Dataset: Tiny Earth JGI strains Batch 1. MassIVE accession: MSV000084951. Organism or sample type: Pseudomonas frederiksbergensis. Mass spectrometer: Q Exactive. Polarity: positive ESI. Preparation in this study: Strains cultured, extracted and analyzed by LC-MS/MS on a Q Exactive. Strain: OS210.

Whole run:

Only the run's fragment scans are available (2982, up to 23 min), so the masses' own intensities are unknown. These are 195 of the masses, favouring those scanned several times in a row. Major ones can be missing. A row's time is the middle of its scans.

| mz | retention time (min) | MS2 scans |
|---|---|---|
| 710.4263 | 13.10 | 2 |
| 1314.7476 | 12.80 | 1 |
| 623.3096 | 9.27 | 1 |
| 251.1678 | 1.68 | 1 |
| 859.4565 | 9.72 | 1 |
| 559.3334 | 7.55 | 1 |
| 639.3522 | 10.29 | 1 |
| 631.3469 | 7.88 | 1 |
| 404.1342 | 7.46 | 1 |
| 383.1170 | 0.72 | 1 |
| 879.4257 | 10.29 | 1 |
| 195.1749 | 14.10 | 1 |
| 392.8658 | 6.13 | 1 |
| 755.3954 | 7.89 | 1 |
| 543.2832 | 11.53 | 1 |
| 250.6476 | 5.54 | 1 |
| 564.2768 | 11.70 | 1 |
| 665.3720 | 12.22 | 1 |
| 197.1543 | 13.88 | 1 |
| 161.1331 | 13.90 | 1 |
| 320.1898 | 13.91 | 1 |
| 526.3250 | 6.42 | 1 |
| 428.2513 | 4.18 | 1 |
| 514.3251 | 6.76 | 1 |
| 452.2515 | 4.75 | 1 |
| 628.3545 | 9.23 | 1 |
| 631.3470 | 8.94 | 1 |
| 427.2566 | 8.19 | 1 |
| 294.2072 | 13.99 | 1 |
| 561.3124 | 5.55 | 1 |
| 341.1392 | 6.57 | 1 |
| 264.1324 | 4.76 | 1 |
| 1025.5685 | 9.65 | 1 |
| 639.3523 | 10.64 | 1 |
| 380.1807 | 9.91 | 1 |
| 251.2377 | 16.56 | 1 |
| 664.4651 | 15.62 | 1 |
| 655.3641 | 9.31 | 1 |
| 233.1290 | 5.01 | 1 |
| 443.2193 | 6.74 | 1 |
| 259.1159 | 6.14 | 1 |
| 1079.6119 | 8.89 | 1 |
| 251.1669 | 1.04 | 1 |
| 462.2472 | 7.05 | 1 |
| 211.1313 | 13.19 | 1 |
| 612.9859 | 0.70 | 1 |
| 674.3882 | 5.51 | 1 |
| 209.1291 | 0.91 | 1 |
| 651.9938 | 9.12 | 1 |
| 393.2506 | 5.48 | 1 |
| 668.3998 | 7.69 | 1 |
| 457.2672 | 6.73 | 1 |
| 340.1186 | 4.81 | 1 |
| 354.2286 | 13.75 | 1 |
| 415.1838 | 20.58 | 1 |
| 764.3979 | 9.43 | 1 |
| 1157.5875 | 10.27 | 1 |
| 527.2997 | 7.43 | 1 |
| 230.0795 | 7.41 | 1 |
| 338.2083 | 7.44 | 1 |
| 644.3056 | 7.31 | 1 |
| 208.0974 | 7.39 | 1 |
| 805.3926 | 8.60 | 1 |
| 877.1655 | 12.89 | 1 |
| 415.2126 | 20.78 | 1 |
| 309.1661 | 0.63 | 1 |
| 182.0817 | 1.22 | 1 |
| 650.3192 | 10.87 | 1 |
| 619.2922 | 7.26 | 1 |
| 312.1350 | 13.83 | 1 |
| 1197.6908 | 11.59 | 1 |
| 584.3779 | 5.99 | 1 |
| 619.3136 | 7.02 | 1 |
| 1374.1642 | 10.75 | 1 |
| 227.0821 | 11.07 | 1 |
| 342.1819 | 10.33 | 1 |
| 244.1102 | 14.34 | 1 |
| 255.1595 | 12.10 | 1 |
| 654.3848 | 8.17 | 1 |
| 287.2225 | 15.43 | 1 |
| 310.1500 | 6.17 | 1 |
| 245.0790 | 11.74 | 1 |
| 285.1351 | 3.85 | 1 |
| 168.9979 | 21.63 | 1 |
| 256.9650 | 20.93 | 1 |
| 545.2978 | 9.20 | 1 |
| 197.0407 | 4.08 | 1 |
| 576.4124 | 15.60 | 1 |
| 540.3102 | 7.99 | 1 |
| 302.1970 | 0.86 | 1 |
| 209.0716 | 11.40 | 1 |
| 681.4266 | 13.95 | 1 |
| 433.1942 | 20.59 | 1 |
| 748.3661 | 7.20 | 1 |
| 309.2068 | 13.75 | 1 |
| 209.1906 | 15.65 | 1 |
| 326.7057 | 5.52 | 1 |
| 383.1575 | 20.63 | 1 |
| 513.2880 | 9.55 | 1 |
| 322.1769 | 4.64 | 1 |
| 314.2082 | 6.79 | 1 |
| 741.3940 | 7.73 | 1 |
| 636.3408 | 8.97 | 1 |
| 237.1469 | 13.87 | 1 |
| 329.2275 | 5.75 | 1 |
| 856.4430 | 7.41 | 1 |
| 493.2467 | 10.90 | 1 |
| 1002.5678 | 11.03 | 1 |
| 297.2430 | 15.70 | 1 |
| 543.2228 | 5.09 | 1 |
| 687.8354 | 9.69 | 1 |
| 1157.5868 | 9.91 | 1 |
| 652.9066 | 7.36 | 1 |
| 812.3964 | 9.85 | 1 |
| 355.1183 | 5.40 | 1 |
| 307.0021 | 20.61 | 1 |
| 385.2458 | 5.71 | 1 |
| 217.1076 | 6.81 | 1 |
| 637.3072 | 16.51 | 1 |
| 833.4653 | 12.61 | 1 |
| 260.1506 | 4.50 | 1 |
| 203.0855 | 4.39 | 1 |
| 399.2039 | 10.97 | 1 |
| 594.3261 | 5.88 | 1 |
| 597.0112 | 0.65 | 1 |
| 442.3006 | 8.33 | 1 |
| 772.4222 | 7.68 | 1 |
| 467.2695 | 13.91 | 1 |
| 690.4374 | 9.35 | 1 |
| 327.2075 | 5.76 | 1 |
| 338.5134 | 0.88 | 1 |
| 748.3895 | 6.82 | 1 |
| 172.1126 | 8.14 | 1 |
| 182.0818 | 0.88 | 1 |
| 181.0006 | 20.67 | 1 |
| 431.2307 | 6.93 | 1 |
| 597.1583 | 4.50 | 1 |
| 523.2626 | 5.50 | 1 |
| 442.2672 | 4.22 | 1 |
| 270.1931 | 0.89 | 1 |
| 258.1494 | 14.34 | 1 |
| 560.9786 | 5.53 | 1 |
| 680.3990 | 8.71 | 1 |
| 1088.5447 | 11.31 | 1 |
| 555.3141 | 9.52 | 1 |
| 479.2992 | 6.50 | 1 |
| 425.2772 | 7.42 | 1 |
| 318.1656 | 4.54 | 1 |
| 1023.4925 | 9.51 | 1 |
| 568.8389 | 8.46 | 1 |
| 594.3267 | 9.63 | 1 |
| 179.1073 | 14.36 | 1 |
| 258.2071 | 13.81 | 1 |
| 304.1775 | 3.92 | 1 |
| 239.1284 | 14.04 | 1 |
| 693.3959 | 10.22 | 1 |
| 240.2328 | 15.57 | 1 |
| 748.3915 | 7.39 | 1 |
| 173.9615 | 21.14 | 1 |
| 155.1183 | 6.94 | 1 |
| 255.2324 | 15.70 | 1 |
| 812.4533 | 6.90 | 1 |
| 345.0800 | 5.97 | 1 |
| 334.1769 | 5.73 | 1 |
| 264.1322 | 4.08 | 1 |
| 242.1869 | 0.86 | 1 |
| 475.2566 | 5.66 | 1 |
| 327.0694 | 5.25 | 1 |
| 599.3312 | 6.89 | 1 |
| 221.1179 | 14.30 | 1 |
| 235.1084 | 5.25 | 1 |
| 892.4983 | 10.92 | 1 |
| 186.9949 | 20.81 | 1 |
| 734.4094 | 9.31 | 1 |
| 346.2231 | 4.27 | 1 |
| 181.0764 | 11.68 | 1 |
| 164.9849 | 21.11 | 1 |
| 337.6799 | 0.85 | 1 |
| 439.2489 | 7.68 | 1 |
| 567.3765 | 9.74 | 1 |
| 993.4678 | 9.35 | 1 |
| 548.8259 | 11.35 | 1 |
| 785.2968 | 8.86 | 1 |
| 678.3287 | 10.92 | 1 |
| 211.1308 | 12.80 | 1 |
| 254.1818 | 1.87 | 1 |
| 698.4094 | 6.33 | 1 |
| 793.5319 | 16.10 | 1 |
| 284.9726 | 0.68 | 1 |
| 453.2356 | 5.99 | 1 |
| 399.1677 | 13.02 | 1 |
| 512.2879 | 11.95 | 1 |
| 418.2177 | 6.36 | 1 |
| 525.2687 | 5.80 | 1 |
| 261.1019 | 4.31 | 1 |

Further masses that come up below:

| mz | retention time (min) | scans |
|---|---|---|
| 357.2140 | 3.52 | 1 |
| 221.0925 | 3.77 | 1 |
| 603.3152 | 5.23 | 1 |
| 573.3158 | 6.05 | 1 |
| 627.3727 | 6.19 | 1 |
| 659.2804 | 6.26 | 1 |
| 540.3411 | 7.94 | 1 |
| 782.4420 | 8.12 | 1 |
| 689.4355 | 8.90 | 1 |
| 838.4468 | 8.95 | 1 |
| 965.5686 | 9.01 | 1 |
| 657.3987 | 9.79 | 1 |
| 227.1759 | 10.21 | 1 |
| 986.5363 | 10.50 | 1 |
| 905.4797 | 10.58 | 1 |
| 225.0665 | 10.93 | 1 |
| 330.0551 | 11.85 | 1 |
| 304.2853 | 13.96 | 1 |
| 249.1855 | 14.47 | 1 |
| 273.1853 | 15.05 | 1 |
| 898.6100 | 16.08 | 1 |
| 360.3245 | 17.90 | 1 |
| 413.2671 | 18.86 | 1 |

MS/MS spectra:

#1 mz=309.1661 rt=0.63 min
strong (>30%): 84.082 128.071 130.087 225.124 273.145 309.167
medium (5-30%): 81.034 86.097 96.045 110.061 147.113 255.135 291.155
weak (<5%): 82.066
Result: Neutral formula C12H24N2O7 ([M+H]+); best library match fructosyl-lysine, SMILES NC(CCCCNCC(=O)C(O)C(O)C(O)CO)C(=O)O. Stereochemistry is not determined.
Peaks:
- m/z 81.034 C5H5O+
- m/z 82.066 C5H8N+
- m/z 84.082 C5H10N+
- m/z 86.097 C5H12N+
- m/z 96.045 C5H6NO+
- m/z 110.061 C6H8NO+
- m/z 128.071 C6H10NO2+
- m/z 130.087 C6H12NO2+ (*CCCCC(N)C(=O)O)
- m/z 147.113 C6H15N2O2+ (*NCCCCC(N)C(=O)O)
- m/z 225.124 C11H17N2O3+
- m/z 255.135 C12H19N2O4+ loss of 3 H2O
- m/z 273.145 C12H21N2O5+ loss of 2 H2O
- m/z 291.155 C12H23N2O6+ loss of H2O
- m/z 309.167 C12H25N2O7+ precursor

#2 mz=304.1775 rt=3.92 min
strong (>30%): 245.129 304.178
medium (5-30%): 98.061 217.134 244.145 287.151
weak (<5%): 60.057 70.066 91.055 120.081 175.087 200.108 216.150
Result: Likely N=C(N)NCCCC1NC(=O)C(Cc2ccccc2)NC1=O or a close isomer (C15H21N5O2, [M+H]+).
Peaks:
- m/z 98.061 C5H8NO+
- m/z 120.081 C8H10N+
- m/z 217.134 C13H17N2O+ loss of C2H5N3O
- m/z 244.145 C14H18N3O+ loss of CH4N2O
- m/z 245.129 C14H17N2O2+ loss of CH5N3
- m/z 287.151 C15H19N4O2+ loss of NH3
- m/z 304.178 C15H22N5O2+ precursor

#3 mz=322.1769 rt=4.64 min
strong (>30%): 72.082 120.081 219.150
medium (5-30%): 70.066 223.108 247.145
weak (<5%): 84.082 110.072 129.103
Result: Likely Val-Phe-Gly, CC(C)C(N)C(=O)NC(Cc1ccccc1)C(=O)NCC(=O)O or a close isomer (C16H23N3O4, [M+H]+). Class: Polypeptides.
Peaks:
- m/z 70.066 C4H8N+
- m/z 72.082 C4H10N+
- m/z 120.081 C8H10N+
- m/z 219.150 C13H19N2O+
- m/z 223.108 C11H15N2O3+ loss of C5H9NO
- m/z 247.145 C14H19N2O2+ loss of C2H5NO2

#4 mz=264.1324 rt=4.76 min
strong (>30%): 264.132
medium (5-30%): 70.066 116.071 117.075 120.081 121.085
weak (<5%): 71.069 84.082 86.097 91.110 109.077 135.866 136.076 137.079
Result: [M+Na]+ of C11H19N3O3; a weak lead is CC(C)CC1NC(=O)C(CCC(N)=O)NC1=O or something close to it. Class: Carboxylic acids and derivatives. This ion alone may not settle the call.
Peaks:
- m/z 70.066 C4H8N+
- m/z 84.082 C5H10N+
- m/z 86.097 C5H12N+
- m/z 109.077 C6H9N2+
- m/z 116.071 C5H10NO2+
- m/z 120.081 C8H10N+
- m/z 136.076 C8H10NO+
- m/z 264.132 C11H19N3NaO3+ precursor

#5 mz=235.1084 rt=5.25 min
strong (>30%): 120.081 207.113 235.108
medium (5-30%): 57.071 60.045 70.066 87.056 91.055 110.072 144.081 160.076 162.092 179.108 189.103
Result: [M+H]+ of C12H14N2O3; a weak lead is CYCLO(-PHE-SER), O=C1NC(Cc2ccccc2)C(=O)NC1CO or something close to it. Class: Carboxylic acids and derivatives.
Peaks:
- m/z 57.071 C4H9+
- m/z 60.045 C2H6NO+
- m/z 70.066 C4H8N+
- m/z 87.056 C3H7N2O+
- m/z 91.055 C7H7+
- m/z 120.081 C8H10N+
- m/z 144.081 C10H10N+ loss of C2H5NO3
- m/z 160.076 C10H10NO+ loss of C2H5NO2
- m/z 162.092 C10H12NO+ loss of C2H3NO2
- m/z 179.108 C11H15O2+ loss of CN2O
- m/z 189.103 C11H13N2O+ loss of CH2O2
- m/z 207.113 C11H15N2O2+ loss of CO
- m/z 235.108 C12H15N2O3+ precursor

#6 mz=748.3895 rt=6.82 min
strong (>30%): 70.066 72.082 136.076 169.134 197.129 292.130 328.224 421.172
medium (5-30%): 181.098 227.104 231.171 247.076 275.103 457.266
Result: [M+H]+ of C35H53N7O11; a weak lead is CC(C)CC(NC(=O)C(NC(=O)C1CCCN1C(=O)C(CCC(=O)O)NC(=O)C(CCC(N)=O)NC(=O)C(N)Cc1ccc(O)cc1)C(C)C)C(=O)O or something close to it. Class: Carboxylic acids and derivatives.
Peaks:
- m/z 70.066 C4H8N+
- m/z 72.082 C4H10N+
- m/z 136.076 C8H10NO+
- m/z 169.134 C9H17N2O+
- m/z 181.098 C9H13N2O2+
- m/z 197.129 C10H17N2O2+
- m/z 231.171 C11H23N2O3+
- m/z 247.076 C17H11O2+
- m/z 275.103 C14H15N2O4+
- m/z 292.130 C14H18N3O4+
- m/z 328.224 C16H30N3O4+
- m/z 457.266 C20H41O11+

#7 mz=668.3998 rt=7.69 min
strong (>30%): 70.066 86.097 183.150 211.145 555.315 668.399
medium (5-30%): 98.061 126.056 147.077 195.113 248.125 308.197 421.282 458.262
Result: [M+H]+ of C31H53N7O9; a weak lead is CCC(C)C(N)C(=O)N1CCCC1C(=O)N1CCCC1C(=O)NC(CC(C)C)C(=O)NC(C(=O)NC(CCC(N)=O)C(=O)O)C(C)O or something close to it. Class: Polypeptides.
Peaks:
- m/z 70.066 C4H8N+
- m/z 86.097 C5H12N+
- m/z 98.061 C5H8NO+
- m/z 126.056 C6H8NO2+
- m/z 147.077 C5H11N2O3+
- m/z 183.150 C10H19N2O+
- m/z 195.113 C10H15N2O2+
- m/z 211.145 C11H19N2O2+
- m/z 248.125 C9H18N3O5+
- m/z 308.197 C16H26N3O3+
- m/z 458.262 C20H36N5O7+
- m/z 555.315 C25H43N6O8+
- m/z 668.399 C31H54N7O9+ precursor
Candidates for C31H53N7O9 [M+H]+, with the chance of each:
- CCC(C)C(N)C(=O)N1CCCC1C(=O)N1CCCC1C(=O)NC(CC(C)C)C(=O)NC(C(=O)NC(CCC(N)=O)C(=O)O)C(C)O: 0.20
- none of these: 0.80

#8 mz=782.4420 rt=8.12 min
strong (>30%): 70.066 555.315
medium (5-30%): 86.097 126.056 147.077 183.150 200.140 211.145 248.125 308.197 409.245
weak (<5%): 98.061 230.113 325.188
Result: [M+H]+ of C35H59N9O11; a weak lead is CCC(C)C(NC(=O)C(N)CC(N)=O)C(=O)N1CCCC1C(=O)N1CCCC1C(=O)NC(CC(C)C)C(=O)NC(C(=O)NC(CCC(N)=O)C(=O)O)C(C)O or something close to it. Class: Polypeptides.
Peaks:
- m/z 70.066 C4H8N+
- m/z 86.097 C5H12N+
- m/z 98.061 C5H8NO+
- m/z 126.056 C6H8NO2+
- m/z 147.077 C5H11N2O3+
- m/z 183.150 C10H19N2O+
- m/z 200.140 C9H18N3O2+
- m/z 211.145 C11H19N2O2+
- m/z 248.125 C9H18N3O5+
- m/z 308.197 C16H26N3O3+
- m/z 555.315 C25H43N6O8+

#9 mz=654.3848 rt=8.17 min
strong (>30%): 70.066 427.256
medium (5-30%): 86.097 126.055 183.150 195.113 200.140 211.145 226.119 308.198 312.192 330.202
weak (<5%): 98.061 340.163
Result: [M+H]+ of C30H51N7O9; a weak lead is CCC(C)C(NC(=O)C(N)CC(N)=O)C(=O)N1CCCC1C(=O)N1CCCC1C(=O)NC(CC(C)C)C(=O)NC(C(=O)O)C(C)O or something close to it.
Peaks:
- m/z 70.066 C4H8N+
- m/z 86.097 C5H12N+
- m/z 126.055 C6H8NO2+
- m/z 183.150 C10H19N2O+
- m/z 195.113 C10H15N2O2+
- m/z 200.140 C9H18N3O2+
- m/z 211.145 C11H19N2O2+
- m/z 226.119 C10H16N3O3+
- m/z 308.198 C16H26N3O3+
- m/z 312.192 C15H26N3O4+
- m/z 330.202 C13H26N6O4+•
- m/z 427.256 C20H35N4O6+

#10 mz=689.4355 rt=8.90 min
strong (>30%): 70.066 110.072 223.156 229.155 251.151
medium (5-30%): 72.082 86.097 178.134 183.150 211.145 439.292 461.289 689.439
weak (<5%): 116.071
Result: [M+H]+ of C34H56N8O7; a weak lead is CC(C)CC(NC(=O)C1CCCN1C(=O)C(CC(C)C)NC(=O)C1CCCN1C(=O)C(CC(C)C)NC(=O)C(N)Cc1cnc[nH]1)C(=O)O or something close to it.
Peaks:
- m/z 70.066 C4H8N+
- m/z 72.082 C4H10N+
- m/z 86.097 C5H12N+
- m/z 110.072 C5H8N3+
- m/z 178.134 C10H16N3+
- m/z 183.150 C10H19N2O+
- m/z 211.145 C11H19N2O2+
- m/z 223.156 C11H19N4O+
- m/z 229.155 C11H21N2O3+
- m/z 251.151 C12H19N4O2+
- m/z 439.292 C20H37N7O4+•
- m/z 461.289 C23H37N6O4+
- m/z 689.439 C34H57N8O7+ precursor
Candidates for C34H56N8O7 [M+H]+, with the chance of each:
- CC(C)CC(NC(=O)C1CCCN1C(=O)C(CC(C)C)NC(=O)C1CCCN1C(=O)C(CC(C)C)NC(=O)C(N)Cc1cnc[nH]1)C(=O)O: 0.31
- CC(C)CC(N)C(=O)NC(Cc1cnc[nH]1)C(=O)NC(CC(C)C)C(=O)N1CCCC1C(=O)NC(CC(C)C)C(=O)N1CCCC1C(=O)O: 0.04
- none of these: 0.65

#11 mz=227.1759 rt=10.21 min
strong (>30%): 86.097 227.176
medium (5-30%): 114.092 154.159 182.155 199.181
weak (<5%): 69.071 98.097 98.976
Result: [M+H]+ of C12H22N2O2; a weak lead is Cyclo(L-leucyl-leucyl), CC(C)CC1NC(=O)C(CC(C)C)NC1=O or something close to it.
Peaks:
- m/z 86.097 C5H12N+
- m/z 114.092 C6H12NO+
- m/z 154.159 C10H20N+ loss of C2H3NO2
- m/z 182.155 C11H20NO+ loss of CH3NO
- m/z 199.181 C11H23N2O+ loss of CO
- m/z 227.176 C12H23N2O2+ precursor

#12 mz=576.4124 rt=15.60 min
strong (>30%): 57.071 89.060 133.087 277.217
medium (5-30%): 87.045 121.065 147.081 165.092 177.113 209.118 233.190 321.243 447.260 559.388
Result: [M+NH4]+ of C30H54O9; best candidate, uncertain: Anapoe-X-114, CC(C)(C)CC(C)(C)c1ccc(OCCOCCOCCOCCOCCOCCOCCOCCO)cc1.
Peaks:
- m/z 57.071 C4H9+
- m/z 87.045 C4H7O2+
- m/z 89.060 C4H9O2+
- m/z 121.065 C8H9O+
- m/z 133.087 C6H13O3+
- m/z 147.081 C10H11O+
- m/z 165.092 C10H13O2+
- m/z 177.113 C8H17O4+
- m/z 209.118 C12H17O3+
- m/z 233.190 C16H25O+
- m/z 277.217 C18H29O2+
- m/z 447.260 C22H39O9+
- m/z 559.388 C30H55O9+ loss of NH3
Candidates for C30H54O9 [M+NH4]+, with the chance of each:
- Anapoe-X-114, CC(C)(C)CC(C)(C)c1ccc(OCCOCCOCCOCCOCCOCCOCCOCCO)cc1: 0.53
- CCCCCCCCc1ccc(OCCOCCOCCOCCOCCOCCOCCOCCO)cc1: 0.11
- none of these: 0.36

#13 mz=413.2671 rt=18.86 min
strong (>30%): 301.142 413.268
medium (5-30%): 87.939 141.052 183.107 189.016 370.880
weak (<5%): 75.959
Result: [M+Na]+ of C24H38O4; a weak lead is Dioctyl Phthalate, CCCCCCCCOC(=O)c1ccccc1C(=O)OCCCCCCCC or something close to it. Class: Benzene and substituted derivatives.
Peaks:
- m/z 141.052 C5H10NaO3+
- m/z 189.016 C8H6NaO4+
- m/z 301.142 C16H22NaO4+
- m/z 413.268 C24H38NaO4+ precursor

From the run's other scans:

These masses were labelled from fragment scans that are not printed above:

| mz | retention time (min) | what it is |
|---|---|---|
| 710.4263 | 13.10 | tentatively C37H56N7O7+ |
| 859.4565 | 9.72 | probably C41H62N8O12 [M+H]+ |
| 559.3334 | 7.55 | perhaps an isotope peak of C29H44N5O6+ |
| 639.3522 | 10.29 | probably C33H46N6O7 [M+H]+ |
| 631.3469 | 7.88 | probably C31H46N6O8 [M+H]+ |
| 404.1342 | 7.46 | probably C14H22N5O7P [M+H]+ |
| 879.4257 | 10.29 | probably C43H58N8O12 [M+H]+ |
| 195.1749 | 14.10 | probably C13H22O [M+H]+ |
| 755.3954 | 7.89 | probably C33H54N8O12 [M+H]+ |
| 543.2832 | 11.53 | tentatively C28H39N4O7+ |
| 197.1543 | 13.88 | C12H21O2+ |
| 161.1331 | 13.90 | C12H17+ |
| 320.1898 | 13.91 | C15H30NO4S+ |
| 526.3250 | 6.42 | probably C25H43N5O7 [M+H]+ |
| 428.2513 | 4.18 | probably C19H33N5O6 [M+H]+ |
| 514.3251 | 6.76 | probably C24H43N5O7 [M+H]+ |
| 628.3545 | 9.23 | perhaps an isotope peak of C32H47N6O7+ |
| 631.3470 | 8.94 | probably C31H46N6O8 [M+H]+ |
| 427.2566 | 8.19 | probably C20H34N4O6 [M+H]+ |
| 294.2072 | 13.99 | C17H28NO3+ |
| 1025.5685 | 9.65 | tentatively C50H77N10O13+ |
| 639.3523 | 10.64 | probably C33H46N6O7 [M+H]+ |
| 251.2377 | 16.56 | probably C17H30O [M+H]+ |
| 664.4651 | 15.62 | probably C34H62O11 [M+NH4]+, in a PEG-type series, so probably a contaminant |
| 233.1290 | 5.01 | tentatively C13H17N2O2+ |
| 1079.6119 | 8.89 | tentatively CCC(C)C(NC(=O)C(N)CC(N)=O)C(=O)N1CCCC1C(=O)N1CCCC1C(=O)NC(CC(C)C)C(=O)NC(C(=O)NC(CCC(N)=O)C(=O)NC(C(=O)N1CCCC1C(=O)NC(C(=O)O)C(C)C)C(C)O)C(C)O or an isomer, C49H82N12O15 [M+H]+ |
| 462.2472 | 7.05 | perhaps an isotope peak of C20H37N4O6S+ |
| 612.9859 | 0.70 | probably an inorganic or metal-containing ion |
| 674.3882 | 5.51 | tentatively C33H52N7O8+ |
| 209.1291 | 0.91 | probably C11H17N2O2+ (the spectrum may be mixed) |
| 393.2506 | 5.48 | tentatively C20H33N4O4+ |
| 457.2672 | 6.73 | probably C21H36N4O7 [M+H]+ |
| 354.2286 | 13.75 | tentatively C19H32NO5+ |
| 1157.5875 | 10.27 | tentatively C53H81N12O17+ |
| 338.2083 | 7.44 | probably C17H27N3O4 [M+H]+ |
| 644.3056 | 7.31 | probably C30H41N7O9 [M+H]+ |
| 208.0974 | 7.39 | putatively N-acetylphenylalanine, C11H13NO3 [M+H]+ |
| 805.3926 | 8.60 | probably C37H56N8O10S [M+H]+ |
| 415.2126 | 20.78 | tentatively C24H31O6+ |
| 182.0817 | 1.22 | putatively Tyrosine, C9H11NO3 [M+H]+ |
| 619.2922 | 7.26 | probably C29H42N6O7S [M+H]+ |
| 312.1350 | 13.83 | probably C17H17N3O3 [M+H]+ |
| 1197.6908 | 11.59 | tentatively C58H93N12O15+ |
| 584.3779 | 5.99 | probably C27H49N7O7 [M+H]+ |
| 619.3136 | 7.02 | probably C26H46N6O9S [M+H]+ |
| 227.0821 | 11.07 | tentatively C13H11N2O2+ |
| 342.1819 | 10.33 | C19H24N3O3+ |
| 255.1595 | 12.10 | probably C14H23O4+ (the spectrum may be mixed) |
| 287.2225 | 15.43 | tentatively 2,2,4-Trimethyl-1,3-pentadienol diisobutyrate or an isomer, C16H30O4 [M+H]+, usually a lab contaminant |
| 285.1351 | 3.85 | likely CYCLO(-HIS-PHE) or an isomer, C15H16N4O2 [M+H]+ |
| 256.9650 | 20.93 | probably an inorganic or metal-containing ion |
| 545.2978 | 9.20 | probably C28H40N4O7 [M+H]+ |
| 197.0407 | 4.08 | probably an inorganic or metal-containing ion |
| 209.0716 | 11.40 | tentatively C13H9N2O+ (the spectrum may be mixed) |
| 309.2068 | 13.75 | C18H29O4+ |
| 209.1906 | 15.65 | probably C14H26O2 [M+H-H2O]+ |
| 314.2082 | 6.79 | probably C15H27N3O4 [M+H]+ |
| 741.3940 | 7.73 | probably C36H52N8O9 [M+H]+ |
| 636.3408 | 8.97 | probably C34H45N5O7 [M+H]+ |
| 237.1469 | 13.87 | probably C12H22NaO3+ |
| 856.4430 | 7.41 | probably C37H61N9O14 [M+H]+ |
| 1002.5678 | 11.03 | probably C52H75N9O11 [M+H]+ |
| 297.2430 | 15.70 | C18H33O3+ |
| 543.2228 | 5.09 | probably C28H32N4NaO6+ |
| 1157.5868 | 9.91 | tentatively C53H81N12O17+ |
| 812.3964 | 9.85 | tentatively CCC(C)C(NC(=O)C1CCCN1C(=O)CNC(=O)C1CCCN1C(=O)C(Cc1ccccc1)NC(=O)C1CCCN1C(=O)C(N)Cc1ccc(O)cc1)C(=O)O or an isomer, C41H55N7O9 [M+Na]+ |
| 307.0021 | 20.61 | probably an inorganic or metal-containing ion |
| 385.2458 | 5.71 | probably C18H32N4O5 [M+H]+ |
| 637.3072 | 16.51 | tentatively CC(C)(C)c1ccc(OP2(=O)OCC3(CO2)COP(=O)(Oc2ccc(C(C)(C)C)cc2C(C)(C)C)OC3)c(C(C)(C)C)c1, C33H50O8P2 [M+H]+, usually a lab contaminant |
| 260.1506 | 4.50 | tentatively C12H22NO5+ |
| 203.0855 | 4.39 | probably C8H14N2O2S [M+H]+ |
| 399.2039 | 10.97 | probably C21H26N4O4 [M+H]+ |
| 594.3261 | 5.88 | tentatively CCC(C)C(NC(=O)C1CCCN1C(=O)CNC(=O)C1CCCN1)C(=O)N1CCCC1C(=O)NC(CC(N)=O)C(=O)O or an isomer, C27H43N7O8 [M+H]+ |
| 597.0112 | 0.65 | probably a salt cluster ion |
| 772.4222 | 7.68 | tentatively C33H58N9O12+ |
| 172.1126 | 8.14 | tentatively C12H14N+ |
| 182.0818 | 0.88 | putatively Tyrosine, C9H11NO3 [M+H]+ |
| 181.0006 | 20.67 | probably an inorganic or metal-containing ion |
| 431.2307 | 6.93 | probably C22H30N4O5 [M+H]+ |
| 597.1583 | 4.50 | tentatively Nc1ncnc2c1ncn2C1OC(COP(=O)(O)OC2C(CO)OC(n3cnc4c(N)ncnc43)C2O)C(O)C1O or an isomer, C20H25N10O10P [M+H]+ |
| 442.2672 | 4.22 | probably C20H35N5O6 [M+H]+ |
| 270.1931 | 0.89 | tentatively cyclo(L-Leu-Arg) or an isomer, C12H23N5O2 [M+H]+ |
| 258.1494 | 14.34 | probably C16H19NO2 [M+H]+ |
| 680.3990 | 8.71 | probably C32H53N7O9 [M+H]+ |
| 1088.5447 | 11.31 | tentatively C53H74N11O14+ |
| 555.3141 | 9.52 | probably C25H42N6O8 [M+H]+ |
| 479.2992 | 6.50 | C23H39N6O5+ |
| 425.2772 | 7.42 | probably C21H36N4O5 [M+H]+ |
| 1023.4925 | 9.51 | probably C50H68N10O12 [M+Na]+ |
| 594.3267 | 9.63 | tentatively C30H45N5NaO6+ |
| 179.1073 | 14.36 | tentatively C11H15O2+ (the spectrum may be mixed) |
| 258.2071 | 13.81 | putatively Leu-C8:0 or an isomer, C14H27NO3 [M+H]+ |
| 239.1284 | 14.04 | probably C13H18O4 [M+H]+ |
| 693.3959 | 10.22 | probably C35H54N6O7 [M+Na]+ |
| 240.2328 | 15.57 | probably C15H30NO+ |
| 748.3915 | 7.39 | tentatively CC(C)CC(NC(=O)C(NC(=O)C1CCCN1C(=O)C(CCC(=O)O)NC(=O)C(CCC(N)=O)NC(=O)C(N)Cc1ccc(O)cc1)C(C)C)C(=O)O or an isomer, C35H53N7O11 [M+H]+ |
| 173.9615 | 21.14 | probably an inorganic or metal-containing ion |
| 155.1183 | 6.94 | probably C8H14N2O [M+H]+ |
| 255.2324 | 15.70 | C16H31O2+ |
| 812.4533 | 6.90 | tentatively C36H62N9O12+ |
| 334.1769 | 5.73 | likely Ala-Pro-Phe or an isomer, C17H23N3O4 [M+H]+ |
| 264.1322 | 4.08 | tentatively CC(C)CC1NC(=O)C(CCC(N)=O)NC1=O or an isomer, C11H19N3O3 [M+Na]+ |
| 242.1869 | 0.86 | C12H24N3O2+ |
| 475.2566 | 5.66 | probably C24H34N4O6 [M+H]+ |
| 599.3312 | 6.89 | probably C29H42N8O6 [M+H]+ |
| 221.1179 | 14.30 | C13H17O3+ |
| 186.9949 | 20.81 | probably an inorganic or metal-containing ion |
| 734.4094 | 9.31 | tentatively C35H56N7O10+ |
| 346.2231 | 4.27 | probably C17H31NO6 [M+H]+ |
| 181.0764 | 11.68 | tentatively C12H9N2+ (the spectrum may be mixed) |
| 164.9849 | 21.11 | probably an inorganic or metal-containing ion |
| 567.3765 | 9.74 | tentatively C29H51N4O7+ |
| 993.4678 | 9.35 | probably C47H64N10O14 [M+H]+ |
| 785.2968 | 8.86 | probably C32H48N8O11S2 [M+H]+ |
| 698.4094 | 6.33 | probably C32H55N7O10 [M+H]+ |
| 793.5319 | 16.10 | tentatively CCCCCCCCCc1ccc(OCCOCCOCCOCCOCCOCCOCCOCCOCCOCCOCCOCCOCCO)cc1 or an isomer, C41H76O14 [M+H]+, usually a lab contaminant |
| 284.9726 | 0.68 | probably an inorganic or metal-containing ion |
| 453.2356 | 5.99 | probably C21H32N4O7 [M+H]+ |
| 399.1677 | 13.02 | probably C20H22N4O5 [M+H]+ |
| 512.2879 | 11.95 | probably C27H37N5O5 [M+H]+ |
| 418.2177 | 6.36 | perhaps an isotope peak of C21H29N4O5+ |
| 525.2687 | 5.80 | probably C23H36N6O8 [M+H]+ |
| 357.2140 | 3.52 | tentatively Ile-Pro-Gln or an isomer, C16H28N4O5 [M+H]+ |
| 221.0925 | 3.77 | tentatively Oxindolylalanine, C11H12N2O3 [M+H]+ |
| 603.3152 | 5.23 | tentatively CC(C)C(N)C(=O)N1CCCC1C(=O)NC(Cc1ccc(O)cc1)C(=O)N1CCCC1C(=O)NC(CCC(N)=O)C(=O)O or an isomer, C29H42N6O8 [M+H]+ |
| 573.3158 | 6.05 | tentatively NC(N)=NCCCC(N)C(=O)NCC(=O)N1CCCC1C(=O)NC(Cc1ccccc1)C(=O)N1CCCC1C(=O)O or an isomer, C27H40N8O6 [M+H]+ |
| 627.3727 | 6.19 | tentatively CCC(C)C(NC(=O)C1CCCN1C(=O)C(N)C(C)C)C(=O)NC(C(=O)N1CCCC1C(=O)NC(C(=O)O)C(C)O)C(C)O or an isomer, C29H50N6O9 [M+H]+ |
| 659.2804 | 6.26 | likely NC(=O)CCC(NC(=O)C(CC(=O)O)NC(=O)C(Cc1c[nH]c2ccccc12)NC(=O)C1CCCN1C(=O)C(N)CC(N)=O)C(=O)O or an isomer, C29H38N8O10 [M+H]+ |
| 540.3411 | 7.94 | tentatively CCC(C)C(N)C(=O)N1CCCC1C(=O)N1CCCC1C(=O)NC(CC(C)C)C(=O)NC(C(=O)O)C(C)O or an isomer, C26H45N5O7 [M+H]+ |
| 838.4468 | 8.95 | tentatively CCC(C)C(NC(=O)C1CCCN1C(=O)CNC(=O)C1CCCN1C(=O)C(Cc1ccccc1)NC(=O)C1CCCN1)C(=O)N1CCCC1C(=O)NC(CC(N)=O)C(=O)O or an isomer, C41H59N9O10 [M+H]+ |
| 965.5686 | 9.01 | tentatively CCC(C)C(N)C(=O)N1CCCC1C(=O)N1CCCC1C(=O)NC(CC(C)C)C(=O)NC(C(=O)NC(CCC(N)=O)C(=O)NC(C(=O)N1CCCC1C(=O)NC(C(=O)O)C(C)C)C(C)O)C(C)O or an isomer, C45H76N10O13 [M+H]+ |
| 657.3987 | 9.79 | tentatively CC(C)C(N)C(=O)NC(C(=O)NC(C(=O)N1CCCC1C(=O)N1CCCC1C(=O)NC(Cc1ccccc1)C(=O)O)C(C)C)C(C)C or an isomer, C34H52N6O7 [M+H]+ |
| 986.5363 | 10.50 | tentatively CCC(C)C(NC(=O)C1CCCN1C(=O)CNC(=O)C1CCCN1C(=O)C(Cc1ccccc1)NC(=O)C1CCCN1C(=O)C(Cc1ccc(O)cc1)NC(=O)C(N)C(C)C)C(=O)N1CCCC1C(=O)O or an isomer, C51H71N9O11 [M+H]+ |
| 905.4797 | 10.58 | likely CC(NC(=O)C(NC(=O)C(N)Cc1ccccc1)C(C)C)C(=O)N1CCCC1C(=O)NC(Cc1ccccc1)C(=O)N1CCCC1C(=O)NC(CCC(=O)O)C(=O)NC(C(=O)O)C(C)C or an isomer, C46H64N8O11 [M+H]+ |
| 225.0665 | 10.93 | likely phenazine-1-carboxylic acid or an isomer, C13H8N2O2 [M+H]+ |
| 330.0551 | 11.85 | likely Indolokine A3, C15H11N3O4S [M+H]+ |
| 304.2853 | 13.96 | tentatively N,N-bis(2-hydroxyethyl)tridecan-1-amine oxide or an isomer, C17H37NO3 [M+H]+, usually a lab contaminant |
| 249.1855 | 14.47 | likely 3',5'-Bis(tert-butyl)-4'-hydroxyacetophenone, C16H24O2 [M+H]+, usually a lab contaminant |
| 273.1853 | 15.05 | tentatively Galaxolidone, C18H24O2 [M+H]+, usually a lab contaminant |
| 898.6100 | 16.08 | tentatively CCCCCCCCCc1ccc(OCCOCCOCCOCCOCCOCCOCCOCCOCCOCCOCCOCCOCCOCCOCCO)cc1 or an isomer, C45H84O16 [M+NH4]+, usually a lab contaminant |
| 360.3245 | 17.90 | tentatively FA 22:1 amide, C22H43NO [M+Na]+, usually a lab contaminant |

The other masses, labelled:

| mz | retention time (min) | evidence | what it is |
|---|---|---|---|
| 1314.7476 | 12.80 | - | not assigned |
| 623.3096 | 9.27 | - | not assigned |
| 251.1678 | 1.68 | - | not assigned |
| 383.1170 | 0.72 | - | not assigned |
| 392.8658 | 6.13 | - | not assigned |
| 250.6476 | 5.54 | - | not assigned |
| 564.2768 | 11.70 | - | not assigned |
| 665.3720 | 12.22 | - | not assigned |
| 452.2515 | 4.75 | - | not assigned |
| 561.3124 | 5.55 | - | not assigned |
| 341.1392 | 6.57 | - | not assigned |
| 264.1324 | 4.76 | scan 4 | tentatively CC(C)CC1NC(=O)C(CCC(N)=O)NC1=O or an isomer, C11H19N3O3 [M+Na]+ |
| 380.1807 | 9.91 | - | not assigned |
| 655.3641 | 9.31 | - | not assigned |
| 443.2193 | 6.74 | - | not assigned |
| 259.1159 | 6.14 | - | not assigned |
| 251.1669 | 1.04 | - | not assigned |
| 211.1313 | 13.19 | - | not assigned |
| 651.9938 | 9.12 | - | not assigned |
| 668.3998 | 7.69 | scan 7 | tentatively CCC(C)C(N)C(=O)N1CCCC1C(=O)N1CCCC1C(=O)NC(CC(C)C)C(=O)NC(C(=O)NC(CCC(N)=O)C(=O)O)C(C)O or an isomer, C31H53N7O9 [M+H]+ |
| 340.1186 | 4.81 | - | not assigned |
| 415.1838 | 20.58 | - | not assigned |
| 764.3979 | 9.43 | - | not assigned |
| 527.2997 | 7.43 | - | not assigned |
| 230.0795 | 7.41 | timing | probably [M+Na]+ of the molecule that gives 208.0974 (putatively N-acetylphenylalanine) |
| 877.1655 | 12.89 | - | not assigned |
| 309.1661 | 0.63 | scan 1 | putatively fructosyl-lysine, C12H24N2O7 [M+H]+ |
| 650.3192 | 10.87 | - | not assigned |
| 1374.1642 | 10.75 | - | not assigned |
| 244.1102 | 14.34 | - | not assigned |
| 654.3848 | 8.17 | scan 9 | tentatively CCC(C)C(NC(=O)C(N)CC(N)=O)C(=O)N1CCCC1C(=O)N1CCCC1C(=O)NC(CC(C)C)C(=O)NC(C(=O)O)C(C)O or an isomer, C30H51N7O9 [M+H]+ |
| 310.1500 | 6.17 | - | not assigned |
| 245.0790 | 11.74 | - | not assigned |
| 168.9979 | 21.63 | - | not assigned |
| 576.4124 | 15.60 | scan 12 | tentatively Anapoe-X-114, C30H54O9 [M+NH4]+, usually a lab contaminant |
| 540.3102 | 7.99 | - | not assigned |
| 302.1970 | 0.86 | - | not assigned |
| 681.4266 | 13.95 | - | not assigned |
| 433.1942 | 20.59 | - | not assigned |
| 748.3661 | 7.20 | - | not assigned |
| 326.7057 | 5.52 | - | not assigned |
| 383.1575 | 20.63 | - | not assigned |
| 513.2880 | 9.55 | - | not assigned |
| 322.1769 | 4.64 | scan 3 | likely Val-Phe-Gly or an isomer, C16H23N3O4 [M+H]+ |
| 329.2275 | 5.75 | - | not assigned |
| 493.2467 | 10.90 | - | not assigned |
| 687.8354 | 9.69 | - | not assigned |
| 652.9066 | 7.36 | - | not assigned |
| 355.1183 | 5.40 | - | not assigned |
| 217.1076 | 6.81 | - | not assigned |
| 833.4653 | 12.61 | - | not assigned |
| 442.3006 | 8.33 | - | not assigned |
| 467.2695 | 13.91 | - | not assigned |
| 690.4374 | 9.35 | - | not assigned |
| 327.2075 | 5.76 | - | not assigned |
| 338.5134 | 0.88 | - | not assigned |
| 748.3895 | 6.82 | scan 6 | tentatively CC(C)CC(NC(=O)C(NC(=O)C1CCCN1C(=O)C(CCC(=O)O)NC(=O)C(CCC(N)=O)NC(=O)C(N)Cc1ccc(O)cc1)C(C)C)C(=O)O or an isomer, C35H53N7O11 [M+H]+ |
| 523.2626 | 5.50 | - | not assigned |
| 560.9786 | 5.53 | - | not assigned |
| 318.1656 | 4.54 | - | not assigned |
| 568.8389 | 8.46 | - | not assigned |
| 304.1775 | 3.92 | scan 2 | likely N=C(N)NCCCC1NC(=O)C(Cc2ccccc2)NC1=O or an isomer, C15H21N5O2 [M+H]+ |
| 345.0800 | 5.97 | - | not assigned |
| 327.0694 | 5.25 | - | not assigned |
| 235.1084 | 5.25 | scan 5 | tentatively CYCLO(-PHE-SER) or an isomer, C12H14N2O3 [M+H]+ |
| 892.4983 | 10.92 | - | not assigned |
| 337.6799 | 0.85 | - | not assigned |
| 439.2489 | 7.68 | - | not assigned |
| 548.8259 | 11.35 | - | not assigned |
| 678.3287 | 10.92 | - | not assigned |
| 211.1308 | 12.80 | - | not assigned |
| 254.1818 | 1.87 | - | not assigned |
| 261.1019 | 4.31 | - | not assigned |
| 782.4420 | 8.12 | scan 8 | tentatively CCC(C)C(NC(=O)C(N)CC(N)=O)C(=O)N1CCCC1C(=O)N1CCCC1C(=O)NC(CC(C)C)C(=O)NC(C(=O)NC(CCC(N)=O)C(=O)O)C(C)O or an isomer, C35H59N9O11 [M+H]+ |
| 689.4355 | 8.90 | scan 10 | tentatively CC(C)CC(NC(=O)C1CCCN1C(=O)C(CC(C)C)NC(=O)C1CCCN1C(=O)C(CC(C)C)NC(=O)C(N)Cc1cnc[nH]1)C(=O)O or an isomer, C34H56N8O7 [M+H]+ |
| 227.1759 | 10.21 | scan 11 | tentatively Cyclo(L-leucyl-leucyl) or an isomer, C12H22N2O2 [M+H]+ |
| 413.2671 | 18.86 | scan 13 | tentatively Dioctyl Phthalate or an isomer, C24H38O4 [M+Na]+, usually a lab contaminant |

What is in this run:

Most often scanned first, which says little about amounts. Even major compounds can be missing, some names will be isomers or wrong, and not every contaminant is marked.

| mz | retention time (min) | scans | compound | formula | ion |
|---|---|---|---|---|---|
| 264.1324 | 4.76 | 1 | tentatively CC(C)CC1NC(=O)C(CCC(N)=O)NC1=O or an isomer | C11H19N3O3 | [M+Na]+ |
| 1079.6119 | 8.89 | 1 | tentatively CCC(C)C(NC(=O)C(N)CC(N)=O)C(=O)N1CCCC1C(=O)N1CCCC1C(=O)NC(CC(C)C)C(=O)NC(C(=O)NC(CCC(N)=O)C(=O)NC(C(=O)N1CCCC1C(=O)NC(C(=O)O)C(C)C)C(C)O)C(C)O or an isomer | C49H82N12O15 | [M+H]+ |
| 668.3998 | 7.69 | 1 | tentatively CCC(C)C(N)C(=O)N1CCCC1C(=O)N1CCCC1C(=O)NC(CC(C)C)C(=O)NC(C(=O)NC(CCC(N)=O)C(=O)O)C(C)O or an isomer | C31H53N7O9 | [M+H]+ |
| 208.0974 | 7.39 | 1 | putatively N-acetylphenylalanine | C11H13NO3 | [M+H]+ |
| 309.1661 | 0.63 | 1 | putatively fructosyl-lysine | C12H24N2O7 | [M+H]+ |
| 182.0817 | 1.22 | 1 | putatively Tyrosine | C9H11NO3 | [M+H]+ |
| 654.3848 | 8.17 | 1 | tentatively CCC(C)C(NC(=O)C(N)CC(N)=O)C(=O)N1CCCC1C(=O)N1CCCC1C(=O)NC(CC(C)C)C(=O)NC(C(=O)O)C(C)O or an isomer | C30H51N7O9 | [M+H]+ |
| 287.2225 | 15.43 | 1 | tentatively 2,2,4-Trimethyl-1,3-pentadienol diisobutyrate or an isomer, usually a lab contaminant | C16H30O4 | [M+H]+ |
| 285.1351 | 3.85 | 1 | likely CYCLO(-HIS-PHE) or an isomer | C15H16N4O2 | [M+H]+ |
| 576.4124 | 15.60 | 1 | tentatively Anapoe-X-114, usually a lab contaminant | C30H54O9 | [M+NH4]+ |
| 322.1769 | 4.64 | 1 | likely Val-Phe-Gly or an isomer | C16H23N3O4 | [M+H]+ |
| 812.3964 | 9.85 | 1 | tentatively CCC(C)C(NC(=O)C1CCCN1C(=O)CNC(=O)C1CCCN1C(=O)C(Cc1ccccc1)NC(=O)C1CCCN1C(=O)C(N)Cc1ccc(O)cc1)C(=O)O or an isomer | C41H55N7O9 | [M+Na]+ |
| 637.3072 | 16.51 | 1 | tentatively CC(C)(C)c1ccc(OP2(=O)OCC3(CO2)COP(=O)(Oc2ccc(C(C)(C)C)cc2C(C)(C)C)OC3)c(C(C)(C)C)c1, usually a lab contaminant | C33H50O8P2 | [M+H]+ |
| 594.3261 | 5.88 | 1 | tentatively CCC(C)C(NC(=O)C1CCCN1C(=O)CNC(=O)C1CCCN1)C(=O)N1CCCC1C(=O)NC(CC(N)=O)C(=O)O or an isomer | C27H43N7O8 | [M+H]+ |
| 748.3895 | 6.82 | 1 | tentatively CC(C)CC(NC(=O)C(NC(=O)C1CCCN1C(=O)C(CCC(=O)O)NC(=O)C(CCC(N)=O)NC(=O)C(N)Cc1ccc(O)cc1)C(C)C)C(=O)O or an isomer | C35H53N7O11 | [M+H]+ |
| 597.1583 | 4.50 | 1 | tentatively Nc1ncnc2c1ncn2C1OC(COP(=O)(O)OC2C(CO)OC(n3cnc4c(N)ncnc43)C2O)C(O)C1O or an isomer | C20H25N10O10P | [M+H]+ |
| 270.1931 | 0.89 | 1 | tentatively cyclo(L-Leu-Arg) or an isomer | C12H23N5O2 | [M+H]+ |
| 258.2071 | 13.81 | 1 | putatively Leu-C8:0 or an isomer | C14H27NO3 | [M+H]+ |
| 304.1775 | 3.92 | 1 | likely N=C(N)NCCCC1NC(=O)C(Cc2ccccc2)NC1=O or an isomer | C15H21N5O2 | [M+H]+ |
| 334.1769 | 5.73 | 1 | likely Ala-Pro-Phe or an isomer | C17H23N3O4 | [M+H]+ |
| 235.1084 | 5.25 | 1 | tentatively CYCLO(-PHE-SER) or an isomer | C12H14N2O3 | [M+H]+ |
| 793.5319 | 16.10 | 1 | tentatively CCCCCCCCCc1ccc(OCCOCCOCCOCCOCCOCCOCCOCCOCCOCCOCCOCCOCCO)cc1 or an isomer, usually a lab contaminant | C41H76O14 | [M+H]+ |
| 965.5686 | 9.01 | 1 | tentatively CCC(C)C(N)C(=O)N1CCCC1C(=O)N1CCCC1C(=O)NC(CC(C)C)C(=O)NC(C(=O)NC(CCC(N)=O)C(=O)NC(C(=O)N1CCCC1C(=O)NC(C(=O)O)C(C)C)C(C)O)C(C)O or an isomer | C45H76N10O13 | [M+H]+ |
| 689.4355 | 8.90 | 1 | tentatively CC(C)CC(NC(=O)C1CCCN1C(=O)C(CC(C)C)NC(=O)C1CCCN1C(=O)C(CC(C)C)NC(=O)C(N)Cc1cnc[nH]1)C(=O)O or an isomer | C34H56N8O7 | [M+H]+ |
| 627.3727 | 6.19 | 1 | tentatively CCC(C)C(NC(=O)C1CCCN1C(=O)C(N)C(C)C)C(=O)NC(C(=O)N1CCCC1C(=O)NC(C(=O)O)C(C)O)C(C)O or an isomer | C29H50N6O9 | [M+H]+ |
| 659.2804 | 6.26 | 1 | likely NC(=O)CCC(NC(=O)C(CC(=O)O)NC(=O)C(Cc1c[nH]c2ccccc12)NC(=O)C1CCCN1C(=O)C(N)CC(N)=O)C(=O)O or an isomer | C29H38N8O10 | [M+H]+ |
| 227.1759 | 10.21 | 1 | tentatively Cyclo(L-leucyl-leucyl) or an isomer | C12H22N2O2 | [M+H]+ |
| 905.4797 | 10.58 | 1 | likely CC(NC(=O)C(NC(=O)C(N)Cc1ccccc1)C(C)C)C(=O)N1CCCC1C(=O)NC(Cc1ccccc1)C(=O)N1CCCC1C(=O)NC(CCC(=O)O)C(=O)NC(C(=O)O)C(C)C or an isomer | C46H64N8O11 | [M+H]+ |
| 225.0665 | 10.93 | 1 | likely phenazine-1-carboxylic acid or an isomer | C13H8N2O2 | [M+H]+ |
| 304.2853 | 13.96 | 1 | tentatively N,N-bis(2-hydroxyethyl)tridecan-1-amine oxide or an isomer, usually a lab contaminant | C17H37NO3 | [M+H]+ |
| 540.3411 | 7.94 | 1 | tentatively CCC(C)C(N)C(=O)N1CCCC1C(=O)N1CCCC1C(=O)NC(CC(C)C)C(=O)NC(C(=O)O)C(C)O or an isomer | C26H45N5O7 | [M+H]+ |
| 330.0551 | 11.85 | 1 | likely Indolokine A3 | C15H11N3O4S | [M+H]+ |
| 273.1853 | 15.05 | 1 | tentatively Galaxolidone, usually a lab contaminant | C18H24O2 | [M+H]+ |
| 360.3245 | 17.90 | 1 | tentatively FA 22:1 amide, usually a lab contaminant | C22H43NO | [M+Na]+ |
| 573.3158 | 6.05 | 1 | tentatively NC(N)=NCCCC(N)C(=O)NCC(=O)N1CCCC1C(=O)NC(Cc1ccccc1)C(=O)N1CCCC1C(=O)O or an isomer | C27H40N8O6 | [M+H]+ |
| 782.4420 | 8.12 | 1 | tentatively CCC(C)C(NC(=O)C(N)CC(N)=O)C(=O)N1CCCC1C(=O)N1CCCC1C(=O)NC(CC(C)C)C(=O)NC(C(=O)NC(CCC(N)=O)C(=O)O)C(C)O or an isomer | C35H59N9O11 | [M+H]+ |
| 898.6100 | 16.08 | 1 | tentatively CCCCCCCCCc1ccc(OCCOCCOCCOCCOCCOCCOCCOCCOCCOCCOCCOCCOCCOCCOCCO)cc1 or an isomer, usually a lab contaminant | C45H84O16 | [M+NH4]+ |
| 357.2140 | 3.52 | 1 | tentatively Ile-Pro-Gln or an isomer | C16H28N4O5 | [M+H]+ |
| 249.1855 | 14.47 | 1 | likely 3',5'-Bis(tert-butyl)-4'-hydroxyacetophenone, usually a lab contaminant | C16H24O2 | [M+H]+ |
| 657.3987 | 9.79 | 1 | tentatively CC(C)C(N)C(=O)NC(C(=O)NC(C(=O)N1CCCC1C(=O)N1CCCC1C(=O)NC(Cc1ccccc1)C(=O)O)C(C)C)C(C)C or an isomer | C34H52N6O7 | [M+H]+ |
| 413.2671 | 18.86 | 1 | tentatively Dioctyl Phthalate or an isomer, usually a lab contaminant | C24H38O4 | [M+Na]+ |
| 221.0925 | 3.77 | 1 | tentatively Oxindolylalanine | C11H12N2O3 | [M+H]+ |
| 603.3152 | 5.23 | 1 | tentatively CC(C)C(N)C(=O)N1CCCC1C(=O)NC(Cc1ccc(O)cc1)C(=O)N1CCCC1C(=O)NC(CCC(N)=O)C(=O)O or an isomer | C29H42N6O8 | [M+H]+ |
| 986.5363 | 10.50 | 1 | tentatively CCC(C)C(NC(=O)C1CCCN1C(=O)CNC(=O)C1CCCN1C(=O)C(Cc1ccccc1)NC(=O)C1CCCN1C(=O)C(Cc1ccc(O)cc1)NC(=O)C(N)C(C)C)C(=O)N1CCCC1C(=O)O or an isomer | C51H71N9O11 | [M+H]+ |
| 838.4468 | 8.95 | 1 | tentatively CCC(C)C(NC(=O)C1CCCN1C(=O)CNC(=O)C1CCCN1C(=O)C(Cc1ccccc1)NC(=O)C1CCCN1)C(=O)N1CCCC1C(=O)NC(CC(N)=O)C(=O)O or an isomer | C41H59N9O10 | [M+H]+ |